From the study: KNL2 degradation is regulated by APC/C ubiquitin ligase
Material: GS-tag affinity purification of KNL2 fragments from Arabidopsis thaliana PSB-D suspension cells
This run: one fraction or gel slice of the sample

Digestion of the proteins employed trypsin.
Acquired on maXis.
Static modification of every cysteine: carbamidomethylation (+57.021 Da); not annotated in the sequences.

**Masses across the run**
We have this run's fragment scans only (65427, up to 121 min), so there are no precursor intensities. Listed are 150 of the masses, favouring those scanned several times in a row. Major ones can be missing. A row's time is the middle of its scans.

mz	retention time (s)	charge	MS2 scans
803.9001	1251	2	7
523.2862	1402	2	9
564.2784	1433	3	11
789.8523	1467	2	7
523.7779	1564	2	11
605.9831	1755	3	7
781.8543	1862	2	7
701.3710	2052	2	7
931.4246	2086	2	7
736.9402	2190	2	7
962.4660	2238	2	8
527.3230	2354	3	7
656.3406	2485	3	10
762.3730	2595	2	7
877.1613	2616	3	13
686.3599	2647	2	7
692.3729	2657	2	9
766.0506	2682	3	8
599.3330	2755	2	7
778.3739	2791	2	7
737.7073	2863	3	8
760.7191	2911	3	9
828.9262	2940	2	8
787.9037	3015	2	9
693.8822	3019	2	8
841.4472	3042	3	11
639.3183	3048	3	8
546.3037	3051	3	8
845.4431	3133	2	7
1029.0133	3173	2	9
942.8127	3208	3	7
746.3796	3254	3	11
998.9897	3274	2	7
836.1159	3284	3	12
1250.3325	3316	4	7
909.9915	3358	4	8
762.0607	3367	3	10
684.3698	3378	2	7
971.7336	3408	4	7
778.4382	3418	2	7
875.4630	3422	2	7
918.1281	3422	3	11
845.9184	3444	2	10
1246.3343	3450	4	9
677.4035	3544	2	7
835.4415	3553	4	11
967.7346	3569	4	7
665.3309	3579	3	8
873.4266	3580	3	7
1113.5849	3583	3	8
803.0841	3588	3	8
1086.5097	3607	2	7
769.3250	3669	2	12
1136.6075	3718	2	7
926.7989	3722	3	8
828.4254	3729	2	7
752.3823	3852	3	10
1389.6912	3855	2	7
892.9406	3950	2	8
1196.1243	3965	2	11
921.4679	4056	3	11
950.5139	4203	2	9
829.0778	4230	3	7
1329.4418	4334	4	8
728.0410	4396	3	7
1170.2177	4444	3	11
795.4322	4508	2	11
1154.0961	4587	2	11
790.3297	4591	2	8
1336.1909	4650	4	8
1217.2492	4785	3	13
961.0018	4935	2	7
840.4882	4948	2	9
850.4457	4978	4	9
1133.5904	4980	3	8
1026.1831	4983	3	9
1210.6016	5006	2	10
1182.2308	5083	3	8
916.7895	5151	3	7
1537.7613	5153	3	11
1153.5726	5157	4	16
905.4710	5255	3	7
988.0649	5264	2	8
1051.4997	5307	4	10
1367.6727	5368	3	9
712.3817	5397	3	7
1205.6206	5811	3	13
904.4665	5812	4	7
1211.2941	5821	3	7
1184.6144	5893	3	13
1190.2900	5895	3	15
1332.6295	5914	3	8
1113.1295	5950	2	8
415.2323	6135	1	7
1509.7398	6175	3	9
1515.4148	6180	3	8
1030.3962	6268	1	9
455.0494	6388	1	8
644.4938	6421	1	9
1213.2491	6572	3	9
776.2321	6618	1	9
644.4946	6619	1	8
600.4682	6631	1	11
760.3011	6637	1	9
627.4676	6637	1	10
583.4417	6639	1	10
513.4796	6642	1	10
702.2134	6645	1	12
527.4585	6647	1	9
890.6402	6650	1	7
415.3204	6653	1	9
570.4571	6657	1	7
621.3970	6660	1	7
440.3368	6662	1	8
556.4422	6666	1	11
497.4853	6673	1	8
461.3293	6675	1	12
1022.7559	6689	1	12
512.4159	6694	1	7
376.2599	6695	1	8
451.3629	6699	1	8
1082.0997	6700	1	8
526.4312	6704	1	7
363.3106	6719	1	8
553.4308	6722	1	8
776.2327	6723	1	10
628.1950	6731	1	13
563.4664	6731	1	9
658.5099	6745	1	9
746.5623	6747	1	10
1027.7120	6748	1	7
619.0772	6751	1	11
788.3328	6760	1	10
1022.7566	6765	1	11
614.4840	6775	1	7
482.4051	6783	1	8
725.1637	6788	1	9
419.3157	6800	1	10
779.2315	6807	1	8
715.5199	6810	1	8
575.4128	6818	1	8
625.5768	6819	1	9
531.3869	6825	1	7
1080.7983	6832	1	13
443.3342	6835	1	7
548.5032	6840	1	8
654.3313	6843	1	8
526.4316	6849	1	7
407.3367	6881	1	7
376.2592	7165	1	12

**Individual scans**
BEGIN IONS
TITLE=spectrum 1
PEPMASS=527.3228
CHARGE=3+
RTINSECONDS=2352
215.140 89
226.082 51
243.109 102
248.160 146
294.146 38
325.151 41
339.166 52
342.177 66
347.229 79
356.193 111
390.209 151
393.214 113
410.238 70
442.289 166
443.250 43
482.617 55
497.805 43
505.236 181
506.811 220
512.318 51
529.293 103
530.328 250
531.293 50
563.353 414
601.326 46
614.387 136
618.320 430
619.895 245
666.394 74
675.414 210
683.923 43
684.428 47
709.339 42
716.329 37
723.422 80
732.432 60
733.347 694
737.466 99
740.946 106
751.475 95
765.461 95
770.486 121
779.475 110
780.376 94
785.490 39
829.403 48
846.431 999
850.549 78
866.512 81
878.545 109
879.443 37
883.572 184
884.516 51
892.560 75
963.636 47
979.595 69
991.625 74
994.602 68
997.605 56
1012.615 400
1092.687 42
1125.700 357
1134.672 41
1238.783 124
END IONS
Matched peaks:
y2 +TK: 248.160
y3 +V: 347.229
y6 +PGI: 614.387
y7 +R: 770.486
y8 +I: 883.572
y8++: 442.289
y9 +E: 1012.615
y9++: 506.811
y10 +I: 1125.700
y10++: 563.353
y11 +L: 1238.783
y11++: 619.895
y12++ +Q: 683.923
y13++ +N: 740.946
b3 +VNQ: 342.177
y9-H2O: 994.602
y9-H2O++: 497.805
y12-NH3++: 675.414
y13-NH3++: 732.432
b3-NH3: 325.151
internal-NQL: 356.193
internal-IEIR: 512.318
y12++ M+1: 684.428
Candidate peptides:
#1 VNQLIEIRPGIVTK [high]

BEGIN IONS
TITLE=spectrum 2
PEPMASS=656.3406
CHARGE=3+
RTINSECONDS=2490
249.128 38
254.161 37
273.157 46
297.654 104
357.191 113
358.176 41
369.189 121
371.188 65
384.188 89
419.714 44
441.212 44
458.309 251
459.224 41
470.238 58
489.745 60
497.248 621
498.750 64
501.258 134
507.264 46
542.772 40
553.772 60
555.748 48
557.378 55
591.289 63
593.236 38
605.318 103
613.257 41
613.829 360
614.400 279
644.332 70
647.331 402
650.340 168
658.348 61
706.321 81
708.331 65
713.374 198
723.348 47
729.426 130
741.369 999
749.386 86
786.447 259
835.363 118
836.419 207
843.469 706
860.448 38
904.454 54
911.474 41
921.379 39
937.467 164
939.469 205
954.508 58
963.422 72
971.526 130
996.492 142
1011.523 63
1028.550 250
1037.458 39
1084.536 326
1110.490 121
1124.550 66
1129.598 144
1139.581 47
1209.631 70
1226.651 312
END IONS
Matched peaks:
y4: 458.309
y5 +V: 557.378
y6 +G: 614.400
y7 +D: 729.426
y8 +G: 786.447
y9 +G: 843.469
y10 +Q: 971.526
y11 +G: 1028.550
y12 +T: 1129.598
y13 +P: 1226.651
y13++: 613.829
b2 +RP: 254.161
b3 +D: 369.189
b4 +Q: 497.248
b4++: 249.128
b5++ +P: 297.654
b6 +F: 741.369
b6++: 371.188
b7++ +P: 419.714
b8 +T: 939.469
b8++: 470.238
b9 +G: 996.492
b9++: 498.750
b10 +Q: 1124.550
b11++ +G: 591.289
y10-NH3: 954.508
y11-NH3: 1011.523
y13-NH3: 1209.631
y13-NH3++: 605.318
b9-H2O++: 489.745
b10-H2O++: 553.772
a6: 713.374
a8: 911.474
precursor-H2O+++: 650.340
internal-PTGQ: 384.188
internal-PTGQG: 441.212
Candidate peptides:
#1 RPDQPFPTGQGGDGVGLLR [high]

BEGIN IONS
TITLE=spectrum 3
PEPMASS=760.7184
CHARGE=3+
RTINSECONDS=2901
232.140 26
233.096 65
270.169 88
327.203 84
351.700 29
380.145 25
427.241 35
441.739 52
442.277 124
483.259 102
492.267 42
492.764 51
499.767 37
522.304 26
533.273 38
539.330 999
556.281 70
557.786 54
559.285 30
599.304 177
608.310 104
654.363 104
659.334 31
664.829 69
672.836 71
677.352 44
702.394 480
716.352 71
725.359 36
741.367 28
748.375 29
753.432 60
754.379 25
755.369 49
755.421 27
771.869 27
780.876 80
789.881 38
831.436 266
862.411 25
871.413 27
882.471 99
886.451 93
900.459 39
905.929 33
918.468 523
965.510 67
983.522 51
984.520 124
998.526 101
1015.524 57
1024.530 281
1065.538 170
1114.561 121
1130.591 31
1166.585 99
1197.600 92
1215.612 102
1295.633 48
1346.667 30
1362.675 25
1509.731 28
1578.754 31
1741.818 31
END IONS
Matched peaks:
y2 +GR: 232.140
y4 +PL: 442.277
y5 +P: 539.330
y5++: 270.169
y6 +Y: 702.394
y6++: 351.700
y7 +E: 831.436
y8 +S: 918.468
y9 +F: 1065.538
y9++: 533.273
y10 +T: 1166.585
y11 +E: 1295.633
y18++: 1024.530
b2 +MT: 233.096
b5 +PTK: 559.285
b8 +PMV: 886.451
b10 +VE: 1114.561
b10++: 557.786
b11 +T: 1215.612
b11++: 608.310
b12 +F: 1362.675
b13++ +S: 725.359
b14 +E: 1578.754
b14++: 789.881
b15 +Y: 1741.818
b15++: 871.413
y5-NH3: 522.304
y8-H2O: 900.459
y18-H2O++: 1015.524
b11-H2O: 1197.600
b11-H2O++: 599.304
b12-H2O++: 672.836
b13-H2O++: 716.352
b14-H2O++: 780.876
b15-H2O++: 862.411
internal-PTK: 327.203
internal-SEY: 380.145
internal-PMVV: 427.241
internal-PMVVE: 556.281
internal-PTKPMV: 654.363
Candidate peptides:
#1 MTPTKPMVVETFSEYPPLGR [high]

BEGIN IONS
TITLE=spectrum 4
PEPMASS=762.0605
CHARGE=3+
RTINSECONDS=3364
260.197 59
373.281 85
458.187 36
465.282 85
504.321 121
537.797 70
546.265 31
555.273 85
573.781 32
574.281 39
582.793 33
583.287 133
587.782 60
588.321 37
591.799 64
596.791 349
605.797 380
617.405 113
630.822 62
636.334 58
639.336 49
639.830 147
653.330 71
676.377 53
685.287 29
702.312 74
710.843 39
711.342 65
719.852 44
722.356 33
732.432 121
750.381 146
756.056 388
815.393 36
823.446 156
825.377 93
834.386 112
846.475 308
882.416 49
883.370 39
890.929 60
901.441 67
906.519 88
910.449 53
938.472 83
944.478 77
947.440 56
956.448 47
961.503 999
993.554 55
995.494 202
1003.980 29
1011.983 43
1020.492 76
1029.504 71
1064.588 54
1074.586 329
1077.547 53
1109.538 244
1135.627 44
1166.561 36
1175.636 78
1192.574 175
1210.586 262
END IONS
Matched peaks:
y2 +IK: 260.197
y3 +L: 373.281
y4 +M: 504.321
y5 +I: 617.405
y6 +D: 732.432
y7 +N: 846.475
y8 +D: 961.503
y9 +L: 1074.586
y9++: 537.797
y10 +T: 1175.636
y10++: 588.321
y16++: 910.449
y18++ +TH: 1029.504
b4: 465.282
b6 +PN: 676.377
b7 +F: 823.446
b8 +N[+0.9840]: 938.472
b9 +G: 995.494
b10 +N: 1109.538
b10++: 555.273
b11 +T: 1210.586
b11++: 605.797
b13++ +LD: 719.852
b15++ +ND: 834.386
b16++ +I: 890.929
b17++ +M: 956.448
y8-NH3: 944.478
y11-H2O++: 636.334
y13-H2O++: 722.356
y16-H2O++: 901.441
y18-H2O++: 1020.492
b10-H2O++: 546.265
b11-H2O: 1192.574
b11-H2O++: 596.791
b12-H2O++: 653.330
b13-H2O++: 710.843
b13-NH3++: 711.342
b15-H2O++: 825.377
b16-NH3++: 882.416
b17-H2O++: 947.440
b18-H2O++: 1003.980
precursor-H2O+++: 756.056
internal-LDND: 458.187
Candidate peptides:
#1 IITHPNFN[+0.9840]GNTLDNDIMLIK [high]

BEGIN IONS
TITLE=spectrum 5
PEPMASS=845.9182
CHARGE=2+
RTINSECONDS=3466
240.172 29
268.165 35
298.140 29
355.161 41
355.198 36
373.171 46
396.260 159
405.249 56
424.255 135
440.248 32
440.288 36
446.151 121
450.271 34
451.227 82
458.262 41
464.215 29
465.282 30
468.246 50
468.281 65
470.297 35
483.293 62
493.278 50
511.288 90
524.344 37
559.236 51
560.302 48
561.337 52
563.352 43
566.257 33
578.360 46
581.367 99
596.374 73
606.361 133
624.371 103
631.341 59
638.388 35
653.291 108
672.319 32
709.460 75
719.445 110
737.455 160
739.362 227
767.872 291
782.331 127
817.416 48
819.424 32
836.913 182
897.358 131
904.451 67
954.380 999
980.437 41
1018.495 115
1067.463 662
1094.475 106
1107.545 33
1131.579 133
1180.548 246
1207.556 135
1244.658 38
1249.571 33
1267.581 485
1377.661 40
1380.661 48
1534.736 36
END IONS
Matched peaks:
y3 +FER: 451.227
y4 +D: 566.257
y5 +S: 653.291
y6 +E: 782.331
y7 +D: 897.358
y8 +G: 954.380
y9 +I: 1067.463
y10 +L: 1180.548
y11 +S: 1267.581
y12 +I: 1380.661
y13++ +P: 739.362
y14 +G: 1534.736
y14++: 767.872
b5: 424.255
b6 +S: 511.288
b7 +L: 624.371
b8 +I: 737.455
y11-H2O: 1249.571
b6-H2O: 493.278
b7-H2O: 606.361
b8-H2O: 719.445
a5: 396.260
a6: 483.293
a7: 596.374
a8: 709.460
precursor-H2O++: 836.913
internal-GPI: 268.165
internal-GPIS: 355.198
internal-PISLI: 524.344
internal-PISLIG: 581.367
Candidate peptides:
#1 GVGPISLIGDESDFER [high]
Likely co-fragmented peptide: DSNEILNSWAGNLEK, 2+, precursor 845.41. Ions: b4 446.151, b5 559.236, y5 560.302, y6 631.341, b6 672.319, y7 817.416, y8 904.451, y9 1018.495, y10 1131.579, y11 1244.658

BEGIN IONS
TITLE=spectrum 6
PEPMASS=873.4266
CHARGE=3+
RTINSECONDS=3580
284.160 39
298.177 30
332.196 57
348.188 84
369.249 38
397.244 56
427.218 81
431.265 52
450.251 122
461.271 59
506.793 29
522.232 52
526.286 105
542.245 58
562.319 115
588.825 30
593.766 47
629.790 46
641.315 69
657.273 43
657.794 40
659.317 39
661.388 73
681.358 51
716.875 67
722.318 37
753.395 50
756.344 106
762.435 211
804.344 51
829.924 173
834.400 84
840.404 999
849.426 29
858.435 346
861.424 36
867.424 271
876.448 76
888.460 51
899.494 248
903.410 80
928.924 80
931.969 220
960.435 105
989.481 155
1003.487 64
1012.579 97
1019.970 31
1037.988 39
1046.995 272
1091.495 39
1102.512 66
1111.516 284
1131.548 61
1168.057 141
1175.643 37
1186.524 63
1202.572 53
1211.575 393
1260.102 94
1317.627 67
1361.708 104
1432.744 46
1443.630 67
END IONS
Matched peaks:
y4: 348.188
y5 +L: 461.271
y6 +T: 562.319
y7 +V: 661.388
y8 +T: 762.435
y9 +H: 899.494
y9++: 450.251
y10 +L: 1012.579
y10++: 506.793
y11 +Y: 1175.643
y13 +GE: 1361.708
y13++: 681.358
y14 +A: 1432.744
y14++: 716.875
y16++ +PE: 829.924
y17++ +G: 858.435
y18++ +F: 931.969
y19++ +D: 989.481
y20++ +D: 1046.995
y21++ +E: 1111.516
y22++ +L: 1168.057
y23++ +S: 1211.575
y24++ +P: 1260.102
y24+++: 840.404
b3 +VPS: 284.160
b4 +L: 397.244
b5 +E: 526.286
b6 +D: 641.315
b7 +D: 756.344
b8 +F: 903.410
b9 +G: 960.435
b11 +PE: 1186.524
b14 +AGE: 1443.630
b17++ +YLH: 928.924
y17-H2O++: 849.426
y20-H2O++: 1037.988
y21-H2O++: 1102.512
y23-H2O++: 1202.572
b19-H2O++: 1019.970
a4: 369.249
precursor-H2O+++: 867.424
internal-PSL: 298.177
internal-PSLE: 427.218
internal-PSLED: 542.245
internal-PSLEDD: 657.273
Candidate peptides:
#1 VPSLEDDFGPEAGEYLHTVTLGSGK [high]

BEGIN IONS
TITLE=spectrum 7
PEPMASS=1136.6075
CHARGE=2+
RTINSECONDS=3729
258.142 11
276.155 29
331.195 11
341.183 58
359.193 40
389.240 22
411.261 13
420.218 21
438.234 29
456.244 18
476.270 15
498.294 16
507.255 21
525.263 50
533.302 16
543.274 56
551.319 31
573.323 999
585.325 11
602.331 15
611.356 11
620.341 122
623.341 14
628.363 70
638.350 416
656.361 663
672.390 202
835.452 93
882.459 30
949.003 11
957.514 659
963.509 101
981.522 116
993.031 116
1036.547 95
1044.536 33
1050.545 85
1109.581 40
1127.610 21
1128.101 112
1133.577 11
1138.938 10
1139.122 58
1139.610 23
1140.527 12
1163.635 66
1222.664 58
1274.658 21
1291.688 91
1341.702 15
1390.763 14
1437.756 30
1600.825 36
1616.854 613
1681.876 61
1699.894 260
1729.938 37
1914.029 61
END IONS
Matched peaks:
y2 +EK: 276.155
y3 +L: 389.240
y4 +S: 476.270
y5 +P: 573.323
y6 +V: 672.390
y7 +Y: 835.452
y8 +Q: 963.509
y9 +S: 1050.545
y10 +L: 1163.635
y11 +Q: 1291.688
y12 +V: 1390.763
y14 +PE: 1616.854
y15 +L: 1729.938
y17 +PS: 1914.029
y17++: 957.514
y18++ +A: 993.031
y19++ +S: 1036.547
b4: 359.193
b5 +P: 456.244
b6 +S: 543.274
b7 +L: 656.361
b9 +PE: 882.459
b10 +V: 981.522
b11 +Q: 1109.581
b12 +L: 1222.664
b14 +SQ: 1437.756
b15 +Y: 1600.825
b16 +V: 1699.894
y2-H2O: 258.142
y11-NH3: 1274.658
y17-NH3++: 949.003
b4-H2O: 341.183
b5-H2O: 438.234
b6-H2O: 525.263
b7-H2O: 638.350
b16-H2O: 1681.876
a4: 331.195
a7: 628.363
precursor-H2O++: 1127.610
precursor-NH3++: 1128.101
internal-PSLPEV: 623.341
Candidate peptides:
#1 LSSAPSLPEVQLSQYVPSLEK [high]

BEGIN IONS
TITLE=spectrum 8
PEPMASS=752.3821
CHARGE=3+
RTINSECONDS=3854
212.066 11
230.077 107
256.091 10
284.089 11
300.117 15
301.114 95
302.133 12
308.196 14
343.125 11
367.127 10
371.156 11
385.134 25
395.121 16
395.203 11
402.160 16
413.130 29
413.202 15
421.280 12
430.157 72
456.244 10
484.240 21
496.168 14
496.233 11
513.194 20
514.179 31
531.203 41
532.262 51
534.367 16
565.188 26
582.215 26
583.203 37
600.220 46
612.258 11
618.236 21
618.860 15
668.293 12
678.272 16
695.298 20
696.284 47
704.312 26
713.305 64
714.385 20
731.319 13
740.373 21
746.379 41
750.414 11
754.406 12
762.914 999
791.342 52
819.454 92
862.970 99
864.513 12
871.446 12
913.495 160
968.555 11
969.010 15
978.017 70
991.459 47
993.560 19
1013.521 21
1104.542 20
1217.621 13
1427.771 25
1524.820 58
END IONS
Matched peaks:
y3 +GYR: 395.203
y4 +H: 532.262
y6 +GD: 704.312
y7 +S: 791.342
y9 +SL: 991.459
y9++: 496.233
y10 +L: 1104.542
y11 +L: 1217.621
y13 +PL: 1427.771
y13++: 714.385
y14 +P: 1524.820
y14++: 762.914
y15++ +I: 819.454
y16++ +S: 862.970
y17++ +T: 913.495
y18++ +E: 978.017
b2 +DN: 230.077
b3 +A: 301.114
b4 +E: 430.157
b5 +T: 531.203
b6 +S: 618.236
b7 +I: 731.319
y18-H2O++: 969.010
b2-H2O: 212.066
b3-NH3: 284.089
b4-NH3: 413.130
b5-H2O: 513.194
b5-NH3: 514.179
b6-H2O: 600.220
b7-H2O: 713.305
a4: 402.160
precursor-H2O+++: 746.379
internal-AET: 302.133
internal-IPP: 308.196
internal-IPPL: 421.280
internal-PPLLL: 534.367
Candidate peptides:
#1 DNAETSIPPLLLSLSGDHGYR [high]

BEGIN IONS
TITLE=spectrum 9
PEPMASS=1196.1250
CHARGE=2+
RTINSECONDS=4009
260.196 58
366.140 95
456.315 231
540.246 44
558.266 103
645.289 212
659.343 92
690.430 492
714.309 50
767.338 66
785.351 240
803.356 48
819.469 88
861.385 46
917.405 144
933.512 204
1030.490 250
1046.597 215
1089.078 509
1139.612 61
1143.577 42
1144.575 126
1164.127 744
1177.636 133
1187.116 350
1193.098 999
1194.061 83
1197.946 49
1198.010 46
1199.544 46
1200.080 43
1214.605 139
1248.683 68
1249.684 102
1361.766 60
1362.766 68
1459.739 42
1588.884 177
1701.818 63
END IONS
Matched peaks:
y2 +LK: 260.196
y4 +PV: 456.315
y6 +PH: 690.430
y7 +E: 819.469
y8 +N: 933.512
y9 +L: 1046.597
y10 +M: 1177.636
y11 +A: 1248.683
y12 +L: 1361.766
y15 +GGL: 1588.884
y21++: 1089.078
y22++ +T: 1139.612
b5: 558.266
b6 +S: 645.289
b8 +SA: 803.356
b10 +GG: 917.405
b11 +L: 1030.490
b12 +L: 1143.577
b13 +A: 1214.605
b17: 1701.818
b5-H2O: 540.246
b7-H2O: 714.309
b8-H2O: 785.351
precursor-CH4SO++: 1164.127
precursor-H2O++: 1187.116
y11 M+1: 1249.684
y12 M+1: 1362.766
Candidate peptides:
#1 [+42.0106]-ATPM[+15.9949]VSSAGGLLAMLNEPHPVLK [high]

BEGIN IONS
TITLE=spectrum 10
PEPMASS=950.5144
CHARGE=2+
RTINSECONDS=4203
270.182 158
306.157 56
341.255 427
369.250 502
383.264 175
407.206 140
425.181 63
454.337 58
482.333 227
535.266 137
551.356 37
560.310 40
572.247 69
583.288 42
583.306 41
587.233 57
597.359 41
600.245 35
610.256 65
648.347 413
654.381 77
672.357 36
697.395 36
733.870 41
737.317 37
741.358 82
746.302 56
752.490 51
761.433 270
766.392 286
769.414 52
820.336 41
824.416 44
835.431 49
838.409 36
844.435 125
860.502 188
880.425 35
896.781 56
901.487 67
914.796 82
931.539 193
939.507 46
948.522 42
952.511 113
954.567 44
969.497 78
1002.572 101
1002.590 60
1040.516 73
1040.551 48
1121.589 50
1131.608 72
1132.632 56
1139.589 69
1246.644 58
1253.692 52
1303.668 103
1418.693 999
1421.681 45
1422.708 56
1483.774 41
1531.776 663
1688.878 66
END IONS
Matched peaks:
y2 +MR: 306.157
y3 +T: 407.206
y4 +Q: 535.266
y5 +L: 648.347
y6 +I: 761.433
y7 +V: 860.502
y8 +A: 931.539
y9 +A: 1002.572
y10 +E: 1131.608
y11 +D: 1246.644
y12 +G: 1303.668
y13 +N[+0.9840]: 1418.693
y14 +L: 1531.776
y14++: 766.392
y16++ +GV: 844.435
b3 +VIG: 270.182
b4 +V: 369.250
b5 +L: 482.333
b6 +N[+0.9840]: 597.359
b7 +G: 654.381
b8 +D: 769.414
b10 +EA: 969.497
b11 +A: 1040.516
b12 +V: 1139.589
y16-H2O++: 835.431
b12-H2O: 1121.589
a4: 341.255
a5: 454.337
internal-IGVL: 383.264
Candidate peptides:
#1 VIGVLN[+0.9840]GDEAAVILQTMR [high]

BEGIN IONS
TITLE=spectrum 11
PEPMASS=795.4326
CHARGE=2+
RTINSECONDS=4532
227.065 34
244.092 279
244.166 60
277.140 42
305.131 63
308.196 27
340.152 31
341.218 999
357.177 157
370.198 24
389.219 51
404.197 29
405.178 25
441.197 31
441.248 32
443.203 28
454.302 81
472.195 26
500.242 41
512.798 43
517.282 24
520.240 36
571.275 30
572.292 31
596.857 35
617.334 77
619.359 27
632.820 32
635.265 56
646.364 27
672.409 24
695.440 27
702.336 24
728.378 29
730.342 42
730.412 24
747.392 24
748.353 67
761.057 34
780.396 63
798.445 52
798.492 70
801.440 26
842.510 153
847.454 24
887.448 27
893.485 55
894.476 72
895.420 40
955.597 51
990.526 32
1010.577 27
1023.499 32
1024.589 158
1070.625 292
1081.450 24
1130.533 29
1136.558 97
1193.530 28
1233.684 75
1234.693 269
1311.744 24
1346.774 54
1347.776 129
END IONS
Matched peaks:
y2 +PK: 244.166
y3 +P: 341.218
y4 +L: 454.302
y6 +QL: 695.440
y7 +F: 842.510
y8 +I: 955.597
y9 +D: 1070.625
y10 +Y: 1233.684
y11 +I: 1346.774
b2 +DQ: 244.092
b3 +I: 357.177
b4 +Y: 520.240
b5 +D: 635.265
b6 +I: 748.353
b7 +F: 895.420
b9 +QL: 1136.558
b2-NH3: 227.065
b3-NH3: 340.152
b6-H2O: 730.342
internal-LPP: 308.196
internal-IFQ: 389.219
Candidate peptides:
#1 DQIYDIFQLLPPK [high]

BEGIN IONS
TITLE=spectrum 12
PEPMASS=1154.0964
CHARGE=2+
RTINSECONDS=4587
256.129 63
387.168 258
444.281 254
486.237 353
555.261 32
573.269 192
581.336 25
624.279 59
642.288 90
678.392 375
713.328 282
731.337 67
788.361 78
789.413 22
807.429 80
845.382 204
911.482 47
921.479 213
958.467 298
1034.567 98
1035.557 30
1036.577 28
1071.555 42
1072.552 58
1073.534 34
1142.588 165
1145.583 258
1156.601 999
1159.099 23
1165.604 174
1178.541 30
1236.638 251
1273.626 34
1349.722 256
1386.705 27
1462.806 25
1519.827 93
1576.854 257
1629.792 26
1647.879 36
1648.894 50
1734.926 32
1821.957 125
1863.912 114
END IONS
Matched peaks:
y4: 444.281
y5 +H: 581.336
y6 +P: 678.392
y7 +E: 807.429
y8 +N: 921.479
y9 +L: 1034.567
y10 +M: 1165.604
y11 +A: 1236.638
y12 +L: 1349.722
y13 +L: 1462.806
y14 +G: 1519.827
y15 +G: 1576.854
y16 +A: 1647.879
y17 +S: 1734.926
y18 +S: 1821.957
y18++: 911.482
b3 +[+42.0106]-AAA: 256.129
b4 +M: 387.168
b5 +V: 486.237
b6 +S: 573.269
b8 +SA: 731.337
b9 +G: 788.361
b10 +G: 845.382
b11 +L: 958.467
b12 +L: 1071.555
b13 +A: 1142.588
b14 +M: 1273.626
b15 +L: 1386.705
b17 +NE: 1629.792
b19 +PH: 1863.912
b6-H2O: 555.261
b7-H2O: 642.288
b8-H2O: 713.328
precursor-NH3++: 1145.583
y16 M+1: 1648.894
Candidate peptides:
#1 [+42.0106]-AAAMVSSAGGLLAMLNEPHPSLK [high]

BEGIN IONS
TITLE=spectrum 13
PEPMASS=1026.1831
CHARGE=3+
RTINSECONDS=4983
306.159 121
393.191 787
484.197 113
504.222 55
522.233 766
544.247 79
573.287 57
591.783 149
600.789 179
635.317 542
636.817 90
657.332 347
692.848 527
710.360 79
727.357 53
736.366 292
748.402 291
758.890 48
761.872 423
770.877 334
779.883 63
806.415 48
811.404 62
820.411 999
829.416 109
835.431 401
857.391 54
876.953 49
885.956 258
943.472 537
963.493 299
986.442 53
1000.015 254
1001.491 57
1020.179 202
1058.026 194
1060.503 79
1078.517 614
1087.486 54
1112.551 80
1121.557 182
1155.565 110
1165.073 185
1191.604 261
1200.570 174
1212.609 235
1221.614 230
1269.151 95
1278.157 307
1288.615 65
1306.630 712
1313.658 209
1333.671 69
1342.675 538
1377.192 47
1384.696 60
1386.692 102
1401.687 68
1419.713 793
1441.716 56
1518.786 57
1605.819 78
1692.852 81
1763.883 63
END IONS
Matched peaks:
y2 +MR: 306.159
y3 +S: 393.191
y4 +E: 522.233
y5 +L: 635.317
y6 +L: 748.402
y7 +S: 835.431
y8 +Q: 963.493
y9 +D: 1078.517
y10 +L: 1191.604
y11 +D: 1306.630
y12 +L: 1419.713
y12++: 710.360
y13 +V: 1518.786
y14 +S: 1605.819
y15 +S: 1692.852
y16 +A: 1763.883
b5: 484.197
b8 +PLY: 857.391
b9 +E: 986.442
b10 +T: 1087.486
b10++: 544.247
b11 +L: 1200.570
b11++: 600.789
b12 +I: 1313.658
b12++: 657.332
b13 +A: 1384.696
b13++: 692.848
b14++ +S: 736.366
b15++ +S: 779.883
b16++ +V: 829.416
b17++ +L: 885.956
b18++ +D: 943.472
b19++ +L: 1000.015
b21++ +DQ: 1121.557
b22++ +S: 1165.073
b23++ +L: 1221.614
b24++ +L: 1278.157
b25++ +E: 1342.675
y4-H2O: 504.222
y9-H2O: 1060.503
y11-H2O: 1288.615
b11-H2O++: 591.783
b14-H2O++: 727.357
b15-H2O++: 770.877
b16-H2O++: 820.411
b17-H2O++: 876.953
b21-H2O++: 1112.551
b23-H2O++: 1212.609
b24-H2O++: 1269.151
b25-H2O++: 1333.671
b26-H2O++: 1377.192
precursor-H2O+++: 1020.179
Candidate peptides:
#1 SHGMAPLYETLIASSVLDLDQSLLESMR [high]

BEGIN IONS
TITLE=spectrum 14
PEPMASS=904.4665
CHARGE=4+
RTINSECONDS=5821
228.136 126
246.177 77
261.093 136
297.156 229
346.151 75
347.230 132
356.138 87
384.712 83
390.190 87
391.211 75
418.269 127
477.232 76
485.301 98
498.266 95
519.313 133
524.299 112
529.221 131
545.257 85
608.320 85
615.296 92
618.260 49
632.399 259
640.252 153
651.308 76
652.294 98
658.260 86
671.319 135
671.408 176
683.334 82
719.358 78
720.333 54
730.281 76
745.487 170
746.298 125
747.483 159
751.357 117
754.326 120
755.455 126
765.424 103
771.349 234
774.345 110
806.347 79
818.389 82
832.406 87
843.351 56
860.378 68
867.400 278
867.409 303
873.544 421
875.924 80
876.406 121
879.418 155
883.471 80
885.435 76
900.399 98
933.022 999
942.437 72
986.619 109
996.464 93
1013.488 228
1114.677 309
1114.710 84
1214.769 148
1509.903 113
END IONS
Matched peaks:
y2 +VK: 246.177
y3 +T: 347.230
y4 +A: 418.269
y5 +T: 519.313
y6 +L: 632.399
y7 +L: 745.487
y8 +Q: 873.544
y9 +L: 986.619
y10 +Q: 1114.677
y12++ +QV: 671.408
y14 +PA: 1509.903
y14++: 755.455
y17++ +PEE: 933.022
b5: 529.221
b6 +E: 658.260
b7 +L: 771.349
b9 +LE: 1013.488
y9-NH3++: 485.301
b6-H2O: 640.252
b7-NH3: 754.326
b8-NH3: 867.409
b9-NH3: 996.464
internal-QV: 228.136
internal-PAQ: 297.156
internal-LESF: 477.232
internal-PEEPAQ: 652.294
Candidate peptides:
#1 IDNADELLESFLENFPEEPAQVQLQLLTATVK [high]

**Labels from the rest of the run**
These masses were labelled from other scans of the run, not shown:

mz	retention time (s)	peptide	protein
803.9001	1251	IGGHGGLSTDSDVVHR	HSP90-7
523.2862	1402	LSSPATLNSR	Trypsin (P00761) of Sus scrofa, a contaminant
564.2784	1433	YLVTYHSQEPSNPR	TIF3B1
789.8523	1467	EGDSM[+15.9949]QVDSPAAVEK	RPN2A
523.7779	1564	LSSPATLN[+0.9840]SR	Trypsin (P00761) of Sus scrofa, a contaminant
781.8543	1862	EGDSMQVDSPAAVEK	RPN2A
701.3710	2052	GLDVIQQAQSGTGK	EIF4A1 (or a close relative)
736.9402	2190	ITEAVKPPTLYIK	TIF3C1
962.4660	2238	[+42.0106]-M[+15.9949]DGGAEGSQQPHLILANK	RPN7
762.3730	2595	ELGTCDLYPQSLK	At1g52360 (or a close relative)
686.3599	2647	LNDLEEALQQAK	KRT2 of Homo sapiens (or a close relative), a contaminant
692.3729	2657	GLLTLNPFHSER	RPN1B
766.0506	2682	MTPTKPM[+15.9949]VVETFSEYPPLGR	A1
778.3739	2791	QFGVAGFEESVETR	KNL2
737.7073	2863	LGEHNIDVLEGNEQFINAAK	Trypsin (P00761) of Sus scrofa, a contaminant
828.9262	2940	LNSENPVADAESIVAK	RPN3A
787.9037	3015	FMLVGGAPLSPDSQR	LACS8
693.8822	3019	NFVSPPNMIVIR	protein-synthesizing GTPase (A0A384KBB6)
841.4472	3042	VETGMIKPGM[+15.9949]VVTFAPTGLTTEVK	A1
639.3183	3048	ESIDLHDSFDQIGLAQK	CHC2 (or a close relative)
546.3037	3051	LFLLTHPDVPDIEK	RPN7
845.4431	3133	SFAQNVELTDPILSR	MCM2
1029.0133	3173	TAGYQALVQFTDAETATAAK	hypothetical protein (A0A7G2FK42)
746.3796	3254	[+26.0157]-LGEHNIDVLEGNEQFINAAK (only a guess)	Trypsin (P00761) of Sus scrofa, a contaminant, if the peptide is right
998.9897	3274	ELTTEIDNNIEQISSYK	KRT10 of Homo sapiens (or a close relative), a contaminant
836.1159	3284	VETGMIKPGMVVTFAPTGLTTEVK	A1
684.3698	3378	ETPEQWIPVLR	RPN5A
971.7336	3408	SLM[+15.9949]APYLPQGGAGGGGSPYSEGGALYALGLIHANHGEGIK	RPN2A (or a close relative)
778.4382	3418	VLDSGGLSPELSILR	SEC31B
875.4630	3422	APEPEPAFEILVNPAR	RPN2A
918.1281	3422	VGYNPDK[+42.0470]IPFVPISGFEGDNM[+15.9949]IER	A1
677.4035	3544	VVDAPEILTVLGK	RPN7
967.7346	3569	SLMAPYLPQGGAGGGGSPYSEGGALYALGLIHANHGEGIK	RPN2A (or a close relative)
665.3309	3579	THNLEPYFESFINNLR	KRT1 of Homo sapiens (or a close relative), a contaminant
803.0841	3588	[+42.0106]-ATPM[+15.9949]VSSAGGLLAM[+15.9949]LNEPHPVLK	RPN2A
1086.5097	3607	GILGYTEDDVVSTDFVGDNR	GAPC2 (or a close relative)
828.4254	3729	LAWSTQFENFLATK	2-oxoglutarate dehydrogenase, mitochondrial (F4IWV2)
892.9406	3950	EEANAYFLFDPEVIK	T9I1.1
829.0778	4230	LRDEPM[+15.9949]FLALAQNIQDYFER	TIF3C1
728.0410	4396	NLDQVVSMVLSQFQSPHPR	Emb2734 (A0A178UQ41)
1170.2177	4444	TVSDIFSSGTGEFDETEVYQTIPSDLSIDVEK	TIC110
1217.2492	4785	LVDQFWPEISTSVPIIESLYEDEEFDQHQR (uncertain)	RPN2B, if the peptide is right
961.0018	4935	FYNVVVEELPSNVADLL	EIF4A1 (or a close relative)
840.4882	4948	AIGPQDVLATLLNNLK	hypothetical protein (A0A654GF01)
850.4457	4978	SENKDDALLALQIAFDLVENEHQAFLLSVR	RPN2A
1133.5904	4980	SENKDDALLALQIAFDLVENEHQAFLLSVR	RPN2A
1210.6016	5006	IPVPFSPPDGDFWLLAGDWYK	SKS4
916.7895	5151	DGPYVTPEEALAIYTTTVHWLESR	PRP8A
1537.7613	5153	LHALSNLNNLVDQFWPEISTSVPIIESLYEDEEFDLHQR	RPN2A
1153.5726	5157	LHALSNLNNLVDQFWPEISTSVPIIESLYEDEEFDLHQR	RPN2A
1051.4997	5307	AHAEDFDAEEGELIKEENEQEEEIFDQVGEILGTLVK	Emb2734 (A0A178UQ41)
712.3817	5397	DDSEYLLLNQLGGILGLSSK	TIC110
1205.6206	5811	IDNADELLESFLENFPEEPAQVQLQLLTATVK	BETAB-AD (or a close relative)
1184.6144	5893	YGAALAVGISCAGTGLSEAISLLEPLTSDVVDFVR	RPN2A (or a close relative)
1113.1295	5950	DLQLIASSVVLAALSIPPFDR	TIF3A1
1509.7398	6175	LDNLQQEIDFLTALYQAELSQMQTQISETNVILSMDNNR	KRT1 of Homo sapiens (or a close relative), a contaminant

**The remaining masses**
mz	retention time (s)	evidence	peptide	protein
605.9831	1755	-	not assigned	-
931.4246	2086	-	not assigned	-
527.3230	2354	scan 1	VNQLIEIRPGIVTK	protein-synthesizing GTPase (A0A384KBB6)
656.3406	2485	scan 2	RPDQPFPTGQGGDGVGLLR	At5g05010
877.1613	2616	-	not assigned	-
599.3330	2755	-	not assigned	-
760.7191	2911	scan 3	MTPTKPMVVETFSEYPPLGR	A1
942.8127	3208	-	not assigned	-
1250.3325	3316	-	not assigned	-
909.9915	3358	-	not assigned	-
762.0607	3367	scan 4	IITHPNFN[+0.9840]GNTLDNDIMLIK	Trypsin (P00761) of Sus scrofa, a contaminant
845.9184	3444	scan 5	GVGPISLIGDESDFER	TIC110
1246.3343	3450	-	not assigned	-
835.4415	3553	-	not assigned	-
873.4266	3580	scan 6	VPSLEDDFGPEAGEYLHTVTLGSGK	TSN1
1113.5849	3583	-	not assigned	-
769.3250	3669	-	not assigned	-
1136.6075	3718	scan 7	LSSAPSLPEVQLSQYVPSLEK	TIF3A1
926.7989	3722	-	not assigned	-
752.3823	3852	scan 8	DNAETSIPPLLLSLSGDHGYR	Carbohydrate-binding-like fold (A0A178VGR0)
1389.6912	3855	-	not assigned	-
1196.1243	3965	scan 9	[+42.0106]-ATPM[+15.9949]VSSAGGLLAMLNEPHPVLK	RPN2A
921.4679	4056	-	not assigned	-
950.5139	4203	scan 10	VIGVLN[+0.9840]GDEAAVILQTMR	ELP1
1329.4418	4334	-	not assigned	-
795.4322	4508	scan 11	DQIYDIFQLLPPK	EIF4A1 (or a close relative)
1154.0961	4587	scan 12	[+42.0106]-AAAMVSSAGGLLAMLNEPHPSLK	RPN2B
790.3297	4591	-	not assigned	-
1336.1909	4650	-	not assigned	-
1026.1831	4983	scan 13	SHGMAPLYETLIASSVLDLDQSLLESMR	RPN7
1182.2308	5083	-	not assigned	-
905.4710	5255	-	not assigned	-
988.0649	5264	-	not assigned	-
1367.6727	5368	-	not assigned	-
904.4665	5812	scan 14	IDNADELLESFLENFPEEPAQVQLQLLTATVK	BETAB-AD (or a close relative)
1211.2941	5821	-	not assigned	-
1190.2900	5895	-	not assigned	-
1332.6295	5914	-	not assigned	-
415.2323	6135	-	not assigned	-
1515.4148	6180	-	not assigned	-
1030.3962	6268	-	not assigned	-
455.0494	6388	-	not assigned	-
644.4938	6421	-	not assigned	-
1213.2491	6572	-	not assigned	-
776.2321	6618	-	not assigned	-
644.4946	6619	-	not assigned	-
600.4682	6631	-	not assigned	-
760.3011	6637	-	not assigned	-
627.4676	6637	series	likely a PEG-type polymer or detergent, one of a series with steps of C2H4O	-
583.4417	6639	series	likely a PEG-type polymer or detergent, one of a series with steps of C2H4O	-
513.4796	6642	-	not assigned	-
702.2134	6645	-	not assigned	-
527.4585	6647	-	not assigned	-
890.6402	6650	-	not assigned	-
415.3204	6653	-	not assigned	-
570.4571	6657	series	likely a PEG-type polymer or detergent, one of a series with steps of C2H4O	-
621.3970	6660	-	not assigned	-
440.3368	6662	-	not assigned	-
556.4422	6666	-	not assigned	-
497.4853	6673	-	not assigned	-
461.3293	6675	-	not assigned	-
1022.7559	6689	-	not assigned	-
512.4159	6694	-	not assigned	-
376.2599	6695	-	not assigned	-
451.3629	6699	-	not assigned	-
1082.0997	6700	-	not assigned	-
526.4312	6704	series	likely a PEG-type polymer or detergent, one of a series with steps of C2H4O	-
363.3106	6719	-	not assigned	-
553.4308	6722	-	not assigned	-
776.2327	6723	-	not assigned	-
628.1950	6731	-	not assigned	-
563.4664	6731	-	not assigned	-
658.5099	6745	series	likely a PEG-type polymer or detergent, one of a series with steps of C2H4O	-
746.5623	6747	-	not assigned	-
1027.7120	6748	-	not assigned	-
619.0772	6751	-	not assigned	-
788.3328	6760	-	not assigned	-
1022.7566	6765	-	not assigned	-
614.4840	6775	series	likely a PEG-type polymer or detergent, one of a series with steps of C2H4O	-
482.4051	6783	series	likely a PEG-type polymer or detergent, one of a series with steps of C2H4O	-
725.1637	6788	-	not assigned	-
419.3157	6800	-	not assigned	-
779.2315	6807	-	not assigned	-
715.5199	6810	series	likely a PEG-type polymer or detergent, one of a series with steps of C2H4O	-
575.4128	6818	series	likely a PEG-type polymer or detergent, one of a series with steps of C2H4O	-
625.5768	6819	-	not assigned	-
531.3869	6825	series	likely a PEG-type polymer or detergent, one of a series with steps of C2H4O	-
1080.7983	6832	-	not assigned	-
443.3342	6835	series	likely a PEG-type polymer or detergent, one of a series with steps of C2H4O	-
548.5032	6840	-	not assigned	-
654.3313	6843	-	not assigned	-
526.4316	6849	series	likely a PEG-type polymer or detergent, one of a series with steps of C2H4O	-
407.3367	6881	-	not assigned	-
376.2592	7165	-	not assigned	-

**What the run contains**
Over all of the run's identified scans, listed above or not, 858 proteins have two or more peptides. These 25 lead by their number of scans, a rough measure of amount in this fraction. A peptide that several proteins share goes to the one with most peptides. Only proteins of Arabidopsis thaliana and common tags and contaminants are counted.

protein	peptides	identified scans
26S proteasome non-ATPase regulatory subunit 1 homolog A (RPN2A, O48844)	68	487
Coatomer subunit alpha-1 (At1g62020, Q94A40)	64	312
110 kDa U5 small nuclear ribonucleoprotein component CLO (CLO, Q9LNC5)	54	310
Clathrin heavy chain 2 (CHC2, Q0WLB5)	79	306
DExH-box ATP-dependent RNA helicase DExH12 (BRR2A, Q9SYP1)	84	271
Protein TIC110, chloroplastic (TIC110, Q8LPR9)	56	266
26S proteasome non-ATPase regulatory subunit 2 homolog A (RPN1A, Q9SIV2)	51	261
Pre-mRNA-processing-splicing factor 8A (PRP8A, Q9SSD2)	77	255
Elongation factor 1-alpha 1 (A1, P0DH99)	30	254
Spliceosome-associated protein 130 A (SAP130A, P0DKL4)	44	218
Beta-galactosidase (lacZ, P00722, Escherichia coli)	11	218
Ribonuclease TUDOR 1 (TSN1, Q8VZG7)	43	213
Eukaryotic translation initiation factor 3 subunit B (TIF3B1, Q9C5Z1)	49	209
Coatomer subunit beta'-2 (At1g52360, Q9C827)	43	207
Eukaryotic translation initiation factor 3 subunit C (TIF3C1, O49160)	35	195
Beta-adaptin-like protein B (BETAB-AD, Q9SUS3)	38	183
Emb2734 (AXX17_At5g19740, A0A178UQ41)	42	182
UDP-glucose:glycoprotein glucosyltransferase (UGGT, Q0WL80)	51	179
Eukaryotic translation initiation factor 3 subunit A (TIF3A1, Q9LD55)	38	173
Midasin (MDN1, A0A1P8AUY4)	75	170
Coatomer subunit beta-2 (At4g31490, Q9SV20)	38	170
Elongator complex protein 1 (ELP1, Q9FNA4)	48	166
Enhancer of mRNA-decapping protein 4 (VCS, Q9LTT8)	43	164
26S proteasome non-ATPase regulatory subunit 6 homolog (RPN7, Q93Y35)	21	163
Carbohydrate-binding-like fold (AXX17_At3g56640, A0A178VGR0)	41	161